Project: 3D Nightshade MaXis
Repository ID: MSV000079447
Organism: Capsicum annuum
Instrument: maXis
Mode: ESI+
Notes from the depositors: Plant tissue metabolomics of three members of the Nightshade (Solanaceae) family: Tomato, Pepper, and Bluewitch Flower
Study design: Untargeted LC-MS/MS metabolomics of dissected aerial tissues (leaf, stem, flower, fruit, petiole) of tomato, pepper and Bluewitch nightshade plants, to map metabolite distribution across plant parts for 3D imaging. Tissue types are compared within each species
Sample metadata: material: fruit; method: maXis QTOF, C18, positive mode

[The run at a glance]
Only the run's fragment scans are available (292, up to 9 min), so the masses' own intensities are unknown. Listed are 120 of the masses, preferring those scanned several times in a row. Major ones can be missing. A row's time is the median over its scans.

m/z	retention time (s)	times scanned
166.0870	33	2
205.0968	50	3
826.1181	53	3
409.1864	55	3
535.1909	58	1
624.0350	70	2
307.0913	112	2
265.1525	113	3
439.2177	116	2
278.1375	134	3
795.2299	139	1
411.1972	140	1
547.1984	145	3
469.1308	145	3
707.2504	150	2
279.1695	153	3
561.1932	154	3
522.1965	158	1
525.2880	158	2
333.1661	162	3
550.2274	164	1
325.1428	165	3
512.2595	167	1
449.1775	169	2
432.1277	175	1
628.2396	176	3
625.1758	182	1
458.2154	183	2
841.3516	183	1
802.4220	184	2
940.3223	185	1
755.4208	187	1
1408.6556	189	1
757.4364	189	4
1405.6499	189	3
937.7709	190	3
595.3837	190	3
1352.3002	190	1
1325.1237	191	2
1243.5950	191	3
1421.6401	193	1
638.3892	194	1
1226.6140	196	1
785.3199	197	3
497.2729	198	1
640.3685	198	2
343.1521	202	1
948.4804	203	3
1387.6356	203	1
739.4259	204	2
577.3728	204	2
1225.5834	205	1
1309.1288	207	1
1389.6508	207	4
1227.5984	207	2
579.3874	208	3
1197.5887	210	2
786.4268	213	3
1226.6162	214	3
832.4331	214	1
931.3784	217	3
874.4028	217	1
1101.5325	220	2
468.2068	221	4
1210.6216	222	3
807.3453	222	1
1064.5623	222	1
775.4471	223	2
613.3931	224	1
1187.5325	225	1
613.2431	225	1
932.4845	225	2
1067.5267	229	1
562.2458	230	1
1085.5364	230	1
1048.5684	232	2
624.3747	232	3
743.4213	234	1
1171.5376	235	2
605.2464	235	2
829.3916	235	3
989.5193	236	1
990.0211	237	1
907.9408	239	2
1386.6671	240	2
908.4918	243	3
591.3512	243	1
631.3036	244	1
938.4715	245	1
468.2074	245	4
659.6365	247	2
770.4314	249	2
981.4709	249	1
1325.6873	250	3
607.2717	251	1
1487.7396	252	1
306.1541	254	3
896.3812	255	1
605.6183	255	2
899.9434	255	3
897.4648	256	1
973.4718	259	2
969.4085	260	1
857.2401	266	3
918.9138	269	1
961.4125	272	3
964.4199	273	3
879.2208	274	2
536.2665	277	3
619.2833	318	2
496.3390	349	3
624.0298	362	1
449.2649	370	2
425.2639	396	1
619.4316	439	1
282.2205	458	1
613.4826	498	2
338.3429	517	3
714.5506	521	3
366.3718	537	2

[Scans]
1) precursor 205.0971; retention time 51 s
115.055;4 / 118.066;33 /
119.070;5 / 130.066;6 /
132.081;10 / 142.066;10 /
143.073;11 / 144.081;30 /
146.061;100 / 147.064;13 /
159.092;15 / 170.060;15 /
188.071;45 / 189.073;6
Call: Tryptophan, C11H12N2O2, [M+H]+, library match (level 2). SMILES C(c1c[nH]c2ccccc12)C(N)C(=O)O.
Assigned peaks:
  m/z 188.071 C11H10NO2+ (loss of NH3)
  m/z 170.060 C11H8NO+ (loss of H2O + NH3)
  m/z 159.092 C10H11N2+ tryptophan immonium
  m/z 146.061 C9H8NO+ (loss of C2H5NO)
  m/z 144.081 C10H10N+ (loss of CH3NO2)
  m/z 142.066 C10H8N+ (loss of CH5NO2)
  m/z 132.081 C9H10N+ (*Cc1c[nH]c2ccccc12)
  m/z 130.066 C9H8N+ indolylmethyl (quinolinium)
  m/z 118.066 C8H8N+ (*c1c[nH]c2ccccc12)
  m/z 115.055 C9H7+ (loss of C2H6N2O2)

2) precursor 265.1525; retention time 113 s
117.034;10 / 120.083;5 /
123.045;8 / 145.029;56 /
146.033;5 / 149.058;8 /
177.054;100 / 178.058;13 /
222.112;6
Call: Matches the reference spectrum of Feruloylputrescine. Formula C14H20N2O3, ion [M+H]+, structure N(CCCCN)C(=O)C=Cc1ccc(O)c(OC)c1. Isomers are not excluded.
Assigned peaks:
  m/z 177.054 C10H9O3+ feruloyl acylium
  m/z 149.058 C9H9O2+ (*C=Cc1ccc(O)c(OC)c1)
  m/z 145.029 C9H5O2+
  m/z 117.034 C8H5O+

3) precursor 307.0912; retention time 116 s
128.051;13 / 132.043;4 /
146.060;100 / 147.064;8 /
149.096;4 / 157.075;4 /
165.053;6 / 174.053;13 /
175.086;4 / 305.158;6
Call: [M+H]+ of C14H14N2O6, probably 2-oxindole-3-acetyl-aspartic acid, O=C(O)CC(NC(=O)CC1C(=O)Nc2ccccc21)C(=O)O.
Assigned peaks:
  m/z 175.086 C10H11N2O+
  m/z 174.053 C10H8NO2+ (*C(=O)CC1C(=O)Nc2ccccc21)
  m/z 165.053 C9H9O3+
  m/z 157.075 C10H9N2+
  m/z 149.096 C10H13O+
  m/z 146.060 C9H8NO+ (*CC1C(=O)Nc2ccccc21)
  m/z 128.051 C9H6N+
Possible structures for C14H14N2O6 [M+H]+ (probability):
  2-oxindole-3-acetyl-aspartic acid, O=C(O)CC(NC(=O)CC1C(=O)Nc2ccccc21)C(=O)O 0.73
  other 0.27

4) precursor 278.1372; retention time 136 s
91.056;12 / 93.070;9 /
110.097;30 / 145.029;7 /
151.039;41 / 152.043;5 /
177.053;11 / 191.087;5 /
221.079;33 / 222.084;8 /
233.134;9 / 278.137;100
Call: Likely Convolidine, COc1cc(C(=O)OC2CC3CCC(C2)N3)ccc1O or a close isomer (C15H19NO4, [M+H]+).
Assigned peaks:
  m/z 278.137 precursor
  m/z 221.079 C12H13O4+ (loss of C3H7N)
  m/z 151.039 C8H7O3+
  m/z 145.029 C9H5O2+
  m/z 110.097 C7H12N+
  m/z 93.070 C7H9+
Possible structures for C15H19NO4 [M+H]+ (probability):
  Convolidine, COc1cc(C(=O)OC2CC3CCC(C2)N3)ccc1O 0.48
  other 0.52

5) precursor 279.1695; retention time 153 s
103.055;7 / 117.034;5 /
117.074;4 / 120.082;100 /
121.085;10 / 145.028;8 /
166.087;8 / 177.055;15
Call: [M+H]+ of C15H22N2O3; a weak lead is 2-[[(2S)-2-amino-3-phenylpropanoyl]amino]hexanoic acid, CCCCC(NC(=O)C(N)Cc1ccccc1)C(=O)O or something close to it.
Assigned peaks:
  m/z 177.055 C10H9O3+
  m/z 166.087 C9H12NO2+
  m/z 145.028 C9H5O2+
  m/z 120.082 C8H10N+
  m/z 117.034 C8H5O+
  m/z 103.055 C8H7+

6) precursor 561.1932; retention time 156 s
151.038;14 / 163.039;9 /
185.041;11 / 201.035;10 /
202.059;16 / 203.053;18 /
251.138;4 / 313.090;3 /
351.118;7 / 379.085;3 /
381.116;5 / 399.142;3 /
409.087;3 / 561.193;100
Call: COc1ccc(C(OC2OC(CO)C(O)C(O)C2O)C(CO)Oc2ccc(C=CCO)cc2OC)cc1O or a close isomer (C26H34O12, [M+Na]+).
Assigned peaks:
  m/z 561.193 precursor
  m/z 399.142 C20H24NaO7+
  m/z 351.118 C19H20NaO5+
  m/z 201.035 C6H10NaO6+
  m/z 185.041 C6H10NaO5+
  m/z 163.039 C9H7O3+
  m/z 151.038 C8H7O3+
Possible structures for C26H34O12 [M+Na]+ (probability):
  COc1ccc(C(OC2OC(CO)C(O)C(O)C2O)C(CO)Oc2ccc(C=CCO)cc2OC)cc1O 0.44
  COc1cc(C(OC2OC(CO)C(O)C(O)C2O)C(CO)Oc2ccc(C=CCO)cc2OC)ccc1O 0.13
  COc1cc(C(O)C(COC2OC(CO)C(O)C(O)C2O)Oc2ccc(C=CCO)cc2OC)ccc1O 0.05
  other 0.38

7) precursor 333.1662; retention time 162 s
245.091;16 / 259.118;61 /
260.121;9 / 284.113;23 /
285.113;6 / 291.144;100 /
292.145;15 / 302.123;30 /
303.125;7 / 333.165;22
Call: C15H21N6O3+; most likely C15H20N6O3 as [M+H]+. No structure assigned.
Assigned peaks:
  m/z 333.165 precursor
  m/z 302.123 C14H16N5O3+ (loss of CH5N)
  m/z 291.144 C14H19N4O3+ (loss of CH2N2)
  m/z 284.113 C14H14N5O2+
  m/z 259.118 C13H15N4O2+ (loss of C2H6N2O)
  m/z 245.091 C13H13N2O3+ (loss of C2H8N4)

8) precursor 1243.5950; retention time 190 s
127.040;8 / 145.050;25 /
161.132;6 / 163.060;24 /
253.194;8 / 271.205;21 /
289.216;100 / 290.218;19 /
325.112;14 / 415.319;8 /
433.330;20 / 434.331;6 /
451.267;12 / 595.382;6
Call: [M+H]+ of C57H94O29; a weak lead is CC1CCC2(OC1)OC1CC3C4CCC5CC(OC6OC(CO)C(O)C(OC7OC(CO)C(OC8OC(CO)C(O)C(OC9OC(CO)C(O)C(O)C9O)C8OC8OC(CO)C(O)C(O)C8O)C(O)C7O)C6O)C(O)CC5(C)C4CCC3(C)C1C2C or something close to it.
Assigned peaks:
  m/z 451.267 C25H39O7+
  m/z 433.330 C27H45O4+
  m/z 415.319 C27H43O3+
  m/z 325.112 C12H21O10+
  m/z 289.216 C19H29O2+
  m/z 271.205 C19H27O+
  m/z 253.194 C19H25+
  m/z 163.060 C6H11O5+
  m/z 145.050 C6H9O4+
  m/z 127.040 C6H7O3+

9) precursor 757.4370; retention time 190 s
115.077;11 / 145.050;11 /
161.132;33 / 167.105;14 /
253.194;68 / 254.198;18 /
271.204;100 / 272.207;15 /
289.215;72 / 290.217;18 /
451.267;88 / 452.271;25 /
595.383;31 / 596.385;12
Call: [M+H]+ of C39H64O14; a weak lead is CC1CCC2(OC1)OC1CC3C4CC(OC5OC(CO)C(OC6OC(CO)C(O)C(O)C6O)C(O)C5O)C5CC(O)CCC5(C)C4CCC3(C)C1C2C or something close to it.
Assigned peaks:
  m/z 595.383 C33H55O9+
  m/z 451.267 C25H39O7+
  m/z 289.215 C19H29O2+
  m/z 271.204 C19H27O+
  m/z 253.194 C19H25+
  m/z 167.105 C10H15O2+
  m/z 145.050 C6H9O4+

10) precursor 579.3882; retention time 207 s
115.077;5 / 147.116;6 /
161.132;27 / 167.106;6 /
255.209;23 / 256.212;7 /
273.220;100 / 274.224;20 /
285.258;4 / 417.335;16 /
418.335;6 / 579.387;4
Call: Likely Timosaponin a1, CC1CCC2(OC1)OC1CC3C4CCC5CC(OC6OC(CO)C(O)C(O)C6O)CCC5(C)C4CCC3(C)C1C2C or a close isomer (C33H54O8, [M+H]+).
Assigned peaks:
  m/z 579.387 precursor
  m/z 417.335 C27H45O3+
  m/z 285.258 C21H33+
  m/z 273.220 C19H29O+
  m/z 255.209 C19H27+
  m/z 167.106 C10H15O2+
  m/z 115.077 C6H11O2+
Possible structures (probability):
  Timosaponin a1, CC1CCC2(OC1)OC1CC3C4CCC5CC(OC6OC(CO)C(O)C(O)C6O)CCC5(C)C4CCC3(C)C1C2C as [M+H]+ 0.20
  Asparagoside B, CC(CCC1(O)OC2CC3C4CCC5CC(O)CCC5(C)C4CCC3(C)C2C1C)COC1OC(CO)C(O)C(O)C1O as [M+H-H2O]+ 0.07
  other 0.73

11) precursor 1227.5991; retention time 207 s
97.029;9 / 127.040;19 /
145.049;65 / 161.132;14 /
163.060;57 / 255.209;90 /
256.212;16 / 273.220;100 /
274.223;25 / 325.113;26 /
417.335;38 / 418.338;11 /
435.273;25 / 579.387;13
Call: [M+H-H2O]+ of C57H96O29; a weak lead is CC(CCC1(O)OC2CC3C4CCC5CC(OC6OC(CO)C(OC7OC(CO)C(O)C(OC8OC(CO)C(O)C(O)C8O)C7OC7OC(CO)C(O)C(O)C7O)C(O)C6O)CCC5(C)C4CCC3(C)C2C1C)COC1OC(CO)C(O)C(O)C1O or something close to it.
Assigned peaks:
  m/z 435.273 C25H39O6+
  m/z 417.335 C27H45O3+
  m/z 325.113 C12H21O10+
  m/z 273.220 C19H29O+
  m/z 255.209 C19H27+
  m/z 163.060 C6H11O5+
  m/z 145.049 C6H9O4+
  m/z 127.040 C6H7O3+
  m/z 97.029 C5H5O2+

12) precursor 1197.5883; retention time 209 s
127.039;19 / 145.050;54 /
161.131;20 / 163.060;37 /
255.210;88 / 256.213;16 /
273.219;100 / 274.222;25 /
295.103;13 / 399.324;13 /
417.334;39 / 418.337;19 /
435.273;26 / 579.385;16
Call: [M+H]+ of C56H92O27; a weak lead is CC1CCC2(OC1)OC1CC3C4CCC5CC(OC6OC(CO)C(OC7OC(CO)C(O)C(OC8OC(CO)C(O)C(OC9OCC(O)C(O)C9O)C8O)C7OC7OC(CO)C(O)C(O)C7O)C(O)C6O)CCC5(C)C4CCC3(C)C1C2C or something close to it.
Assigned peaks:
  m/z 435.273 C25H39O6+
  m/z 417.334 C27H45O3+
  m/z 399.324 C27H43O2+
  m/z 295.103 C11H19O9+
  m/z 273.219 C19H29O+
  m/z 255.210 C19H27+
  m/z 163.060 C6H11O5+
  m/z 145.050 C6H9O4+
  m/z 127.039 C6H7O3+

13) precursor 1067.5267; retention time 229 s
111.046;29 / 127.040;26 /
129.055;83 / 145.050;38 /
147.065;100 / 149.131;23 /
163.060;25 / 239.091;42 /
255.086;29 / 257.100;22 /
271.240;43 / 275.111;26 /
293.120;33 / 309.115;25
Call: Likely Capsianoside ii, C=CC(C)(CCC=C(C)CCC=C(C)CCC=C(C)COC1OC(C)C(O)C(OC2OC(COC3OC(C)C(O)C(O)C3O)C(O)C(O)C2O)C1O)OC1OC(CO)C(O)C(O)C1OC1OC(CO)C(O)C(O)C1O or a close isomer (C50H84O25, [M+H-H2O]+).
Assigned peaks:
  m/z 275.111 C12H19O7+
  m/z 257.100 C12H17O6+
  m/z 255.086 C12H15O6+
  m/z 239.091 C12H15O5+
  m/z 163.060 C6H11O5+
  m/z 149.131 C11H17+
  m/z 147.065 C6H11O4+
  m/z 145.050 C6H9O4+
  m/z 129.055 C6H9O3+
  m/z 127.040 C6H7O3+

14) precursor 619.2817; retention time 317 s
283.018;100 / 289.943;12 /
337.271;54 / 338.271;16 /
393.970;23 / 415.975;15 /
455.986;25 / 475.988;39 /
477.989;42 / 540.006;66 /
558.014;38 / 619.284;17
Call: Likely the lipid LPI 18:2 (C27H49O12P, [M+Na]+). Much of the strong signal is not assigned to this ion.

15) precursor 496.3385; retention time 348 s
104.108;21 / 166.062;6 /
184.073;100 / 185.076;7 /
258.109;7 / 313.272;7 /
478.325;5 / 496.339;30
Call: Lipid LPC 16:0 (C24H50NO7P, [M+H]+), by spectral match.
Assigned peaks:
  m/z 496.339 precursor
  m/z 313.272 C19H37O3+
  m/z 258.109 C8H21NO6P+
  m/z 184.073 C5H15NO4P+
  m/z 166.062 C5H13NO3P+

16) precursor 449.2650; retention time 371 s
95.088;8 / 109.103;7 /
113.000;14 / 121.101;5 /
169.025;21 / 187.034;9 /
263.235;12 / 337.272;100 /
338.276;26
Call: [M+H]+ of C22H41O7P; a weak lead is CCCCCC=CCC=CCCCCCCCC(=O)OCC(O)COP(=O)(O)OC or something close to it.
Assigned peaks:
  m/z 337.272 C21H37O3+
  m/z 263.235 C18H31O+
  m/z 169.025 C4H10O5P+
  m/z 121.101 C9H13+
  m/z 113.000 CH6O4P+

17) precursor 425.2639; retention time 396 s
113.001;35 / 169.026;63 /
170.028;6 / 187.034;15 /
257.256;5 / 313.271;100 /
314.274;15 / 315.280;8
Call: [M+H]+ of C20H41O7P; a weak lead is CCCCCCCCCCCCCCCC(=O)OCC(O)COP(=O)(O)OC or something close to it.
Assigned peaks:
  m/z 313.271 C19H37O3+
  m/z 169.026 C4H10O5P+
  m/z 113.001 CH6O4P+

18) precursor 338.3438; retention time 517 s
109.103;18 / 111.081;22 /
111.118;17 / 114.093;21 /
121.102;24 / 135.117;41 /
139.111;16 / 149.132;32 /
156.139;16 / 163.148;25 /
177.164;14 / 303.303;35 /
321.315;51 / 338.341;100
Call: Lipid FA 22:1 amide (C22H43NO, [M+H]+); chains and positions are not fixed.
Assigned peaks:
  m/z 338.341 precursor
  m/z 321.315 C22H41O+ (loss of NH3)
  m/z 303.303 C22H39+ (loss of H2O + NH3)
  m/z 177.164 C13H21+
  m/z 163.148 C12H19+
  m/z 156.139 C9H18NO+
  m/z 149.132 C11H17+
  m/z 139.111 C9H15O+
  m/z 135.117 C10H15+
  m/z 121.102 C9H13+
  m/z 111.081 C7H11O+

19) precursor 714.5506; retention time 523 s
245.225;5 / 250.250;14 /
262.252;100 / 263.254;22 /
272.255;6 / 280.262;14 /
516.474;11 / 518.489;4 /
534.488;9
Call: Tentatively the lipid HexCer 34:2;O3 (C40H75NO9, [M+H]+).
Assigned peaks:
  m/z 534.488 C34H64NO3+
  m/z 518.489 C34H64NO2+
  m/z 280.262 C18H34NO+
  m/z 262.252 C18H32N+
  m/z 245.225 C18H29+

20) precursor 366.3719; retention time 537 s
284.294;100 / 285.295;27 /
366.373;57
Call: Likely N-cyclohexyloctadecanamide, CCCCCCCCCCCCCCCCCC(=O)NC1CCCCC1 or a close isomer (C24H47NO, [M+H]+). Likely class: Fatty Acyls.
Assigned peaks:
  m/z 366.373 precursor
  m/z 284.294 C18H38NO+ (loss of C6H10)

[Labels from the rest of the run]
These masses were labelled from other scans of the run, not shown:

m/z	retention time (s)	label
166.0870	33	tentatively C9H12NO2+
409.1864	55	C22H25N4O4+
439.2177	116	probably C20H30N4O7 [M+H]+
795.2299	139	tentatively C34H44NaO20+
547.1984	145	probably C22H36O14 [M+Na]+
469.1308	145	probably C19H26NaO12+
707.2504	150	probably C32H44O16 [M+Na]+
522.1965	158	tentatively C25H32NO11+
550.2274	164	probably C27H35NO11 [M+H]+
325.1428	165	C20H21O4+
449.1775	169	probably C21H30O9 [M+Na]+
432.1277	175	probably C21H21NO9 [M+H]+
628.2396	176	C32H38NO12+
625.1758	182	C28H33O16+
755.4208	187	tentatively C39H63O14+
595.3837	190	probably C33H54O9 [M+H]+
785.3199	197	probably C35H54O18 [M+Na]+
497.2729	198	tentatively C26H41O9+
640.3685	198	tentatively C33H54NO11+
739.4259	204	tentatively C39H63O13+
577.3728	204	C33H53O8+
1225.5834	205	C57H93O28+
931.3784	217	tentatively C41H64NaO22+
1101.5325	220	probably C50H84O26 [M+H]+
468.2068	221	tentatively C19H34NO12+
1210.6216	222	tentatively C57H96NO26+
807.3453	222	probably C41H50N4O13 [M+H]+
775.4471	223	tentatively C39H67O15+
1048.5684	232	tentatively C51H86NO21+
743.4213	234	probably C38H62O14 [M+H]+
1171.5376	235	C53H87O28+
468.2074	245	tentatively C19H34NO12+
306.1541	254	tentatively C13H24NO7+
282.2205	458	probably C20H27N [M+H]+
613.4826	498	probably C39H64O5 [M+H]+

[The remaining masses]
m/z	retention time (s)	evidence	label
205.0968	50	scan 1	putatively Tryptophan, C11H12N2O2 [M+H]+
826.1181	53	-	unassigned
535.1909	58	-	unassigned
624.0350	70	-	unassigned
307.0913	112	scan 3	likely 2-oxindole-3-acetyl-aspartic acid, C14H14N2O6 [M+H]+
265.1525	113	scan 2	putatively Feruloylputrescine, C14H20N2O3 [M+H]+
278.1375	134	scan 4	likely Convolidine or an isomer, C15H19NO4 [M+H]+
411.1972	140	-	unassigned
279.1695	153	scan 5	tentatively 2-[[(2S)-2-amino-3-phenylpropanoyl]amino]hexanoic acid or an isomer, C15H22N2O3 [M+H]+
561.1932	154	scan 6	COc1ccc(C(OC2OC(CO)C(O)C(O)C2O)C(CO)Oc2ccc(C=CCO)cc2OC)cc1O or an isomer, C26H34O12 [M+Na]+
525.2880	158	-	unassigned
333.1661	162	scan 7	probably C15H20N6O3 [M+H]+
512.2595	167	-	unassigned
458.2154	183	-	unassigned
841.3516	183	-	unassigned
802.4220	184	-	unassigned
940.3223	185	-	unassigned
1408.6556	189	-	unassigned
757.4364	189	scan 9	tentatively CC1CCC2(OC1)OC1CC3C4CC(OC5OC(CO)C(OC6OC(CO)C(O)C(O)C6O)C(O)C5O)C5CC(O)CCC5(C)C4CCC3(C)C1C2C or an isomer, C39H64O14 [M+H]+
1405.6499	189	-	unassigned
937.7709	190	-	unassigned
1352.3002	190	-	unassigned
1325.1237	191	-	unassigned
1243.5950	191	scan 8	tentatively CC1CCC2(OC1)OC1CC3C4CCC5CC(OC6OC(CO)C(O)C(OC7OC(CO)C(OC8OC(CO)C(O)C(OC9OC(CO)C(O)C(O)C9O)C8OC8OC(CO)C(O)C(O)C8O)C(O)C7O)C6O)C(O)CC5(C)C4CCC3(C)C1C2C or an isomer, C57H94O29 [M+H]+
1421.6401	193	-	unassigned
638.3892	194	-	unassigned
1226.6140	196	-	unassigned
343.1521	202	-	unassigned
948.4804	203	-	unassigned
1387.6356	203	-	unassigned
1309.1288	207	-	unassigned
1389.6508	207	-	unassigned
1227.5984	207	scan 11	tentatively CC(CCC1(O)OC2CC3C4CCC5CC(OC6OC(CO)C(OC7OC(CO)C(O)C(OC8OC(CO)C(O)C(O)C8O)C7OC7OC(CO)C(O)C(O)C7O)C(O)C6O)CCC5(C)C4CCC3(C)C2C1C)COC1OC(CO)C(O)C(O)C1O or an isomer, C57H96O29 [M+H-H2O]+
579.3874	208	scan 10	likely Timosaponin a1 or an isomer, C33H54O8 [M+H]+
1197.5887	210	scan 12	tentatively CC1CCC2(OC1)OC1CC3C4CCC5CC(OC6OC(CO)C(OC7OC(CO)C(O)C(OC8OC(CO)C(O)C(OC9OCC(O)C(O)C9O)C8O)C7OC7OC(CO)C(O)C(O)C7O)C(O)C6O)CCC5(C)C4CCC3(C)C1C2C or an isomer, C56H92O27 [M+H]+
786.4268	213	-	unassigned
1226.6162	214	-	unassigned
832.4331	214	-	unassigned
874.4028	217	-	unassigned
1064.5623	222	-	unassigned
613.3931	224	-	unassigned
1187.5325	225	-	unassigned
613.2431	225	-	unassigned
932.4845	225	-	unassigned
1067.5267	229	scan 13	likely Capsianoside ii or an isomer, C50H84O25 [M+H-H2O]+
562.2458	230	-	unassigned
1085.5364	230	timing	probably [M+H]+ of the molecule that gives 1067.5267 (likely Capsianoside ii or an isomer)
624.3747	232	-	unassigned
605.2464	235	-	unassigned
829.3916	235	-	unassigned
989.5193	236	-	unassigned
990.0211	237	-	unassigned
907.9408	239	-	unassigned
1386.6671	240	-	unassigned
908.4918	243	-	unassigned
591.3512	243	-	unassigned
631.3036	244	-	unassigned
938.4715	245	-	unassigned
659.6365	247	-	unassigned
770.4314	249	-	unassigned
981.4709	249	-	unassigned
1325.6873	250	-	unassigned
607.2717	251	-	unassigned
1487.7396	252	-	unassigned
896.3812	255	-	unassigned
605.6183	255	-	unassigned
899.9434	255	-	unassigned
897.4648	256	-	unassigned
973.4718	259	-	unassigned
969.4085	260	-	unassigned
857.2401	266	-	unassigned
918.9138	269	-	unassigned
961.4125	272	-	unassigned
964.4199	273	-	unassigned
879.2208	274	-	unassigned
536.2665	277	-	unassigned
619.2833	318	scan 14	likely LPI 18:2, C27H49O12P [M+Na]+ (the spectrum may be mixed)
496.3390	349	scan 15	putatively LPC 16:0, C24H50NO7P [M+H]+
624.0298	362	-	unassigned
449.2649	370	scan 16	tentatively CCCCCC=CCC=CCCCCCCCC(=O)OCC(O)COP(=O)(O)OC or an isomer, C22H41O7P [M+H]+
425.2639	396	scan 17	tentatively CCCCCCCCCCCCCCCC(=O)OCC(O)COP(=O)(O)OC or an isomer, C20H41O7P [M+H]+
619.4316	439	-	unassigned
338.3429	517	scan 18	FA 22:1 amide, C22H43NO [M+H]+, usually a lab contaminant
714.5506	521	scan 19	tentatively HexCer 34:2;O3, C40H75NO9 [M+H]+
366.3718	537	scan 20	likely N-cyclohexyloctadecanamide or an isomer, C24H47NO [M+H]+, usually a lab contaminant

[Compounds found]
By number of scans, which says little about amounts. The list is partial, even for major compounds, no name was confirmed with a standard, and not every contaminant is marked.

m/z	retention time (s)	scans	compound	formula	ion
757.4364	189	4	tentatively CC1CCC2(OC1)OC1CC3C4CC(OC5OC(CO)C(OC6OC(CO)C(O)C(O)C6O)C(O)C5O)C5CC(O)CCC5(C)C4CCC3(C)C1C2C or an isomer	C39H64O14	[M+H]+
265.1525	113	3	putatively Feruloylputrescine	C14H20N2O3	[M+H]+
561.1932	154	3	COc1ccc(C(OC2OC(CO)C(O)C(O)C2O)C(CO)Oc2ccc(C=CCO)cc2OC)cc1O or an isomer	C26H34O12	[M+Na]+
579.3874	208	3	likely Timosaponin a1 or an isomer	C33H54O8	[M+H]+
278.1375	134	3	likely Convolidine or an isomer	C15H19NO4	[M+H]+
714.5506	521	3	tentatively HexCer 34:2;O3	C40H75NO9	[M+H]+
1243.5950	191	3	tentatively CC1CCC2(OC1)OC1CC3C4CCC5CC(OC6OC(CO)C(O)C(OC7OC(CO)C(OC8OC(CO)C(O)C(OC9OC(CO)C(O)C(O)C9O)C8OC8OC(CO)C(O)C(O)C8O)C(O)C7O)C6O)C(O)CC5(C)C4CCC3(C)C1C2C or an isomer	C57H94O29	[M+H]+
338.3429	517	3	FA 22:1 amide, usually a lab contaminant	C22H43NO	[M+H]+
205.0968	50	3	putatively Tryptophan	C11H12N2O2	[M+H]+
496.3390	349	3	putatively LPC 16:0	C24H50NO7P	[M+H]+
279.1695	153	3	tentatively 2-[[(2S)-2-amino-3-phenylpropanoyl]amino]hexanoic acid or an isomer	C15H22N2O3	[M+H]+
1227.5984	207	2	tentatively CC(CCC1(O)OC2CC3C4CCC5CC(OC6OC(CO)C(OC7OC(CO)C(O)C(OC8OC(CO)C(O)C(O)C8O)C7OC7OC(CO)C(O)C(O)C7O)C(O)C6O)CCC5(C)C4CCC3(C)C2C1C)COC1OC(CO)C(O)C(O)C1O or an isomer	C57H96O29	[M+H-H2O]+
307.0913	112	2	likely 2-oxindole-3-acetyl-aspartic acid	C14H14N2O6	[M+H]+
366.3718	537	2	likely N-cyclohexyloctadecanamide or an isomer, usually a lab contaminant	C24H47NO	[M+H]+
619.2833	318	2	likely LPI 18:2 (the spectrum may be mixed)	C27H49O12P	[M+Na]+
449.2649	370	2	tentatively CCCCCC=CCC=CCCCCCCCC(=O)OCC(O)COP(=O)(O)OC or an isomer	C22H41O7P	[M+H]+
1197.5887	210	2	tentatively CC1CCC2(OC1)OC1CC3C4CCC5CC(OC6OC(CO)C(OC7OC(CO)C(O)C(OC8OC(CO)C(O)C(OC9OCC(O)C(O)C9O)C8O)C7OC7OC(CO)C(O)C(O)C7O)C(O)C6O)CCC5(C)C4CCC3(C)C1C2C or an isomer	C56H92O27	[M+H]+
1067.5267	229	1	likely Capsianoside ii or an isomer	C50H84O25	[M+H-H2O]+
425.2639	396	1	tentatively CCCCCCCCCCCCCCCC(=O)OCC(O)COP(=O)(O)OC or an isomer	C20H41O7P	[M+H]+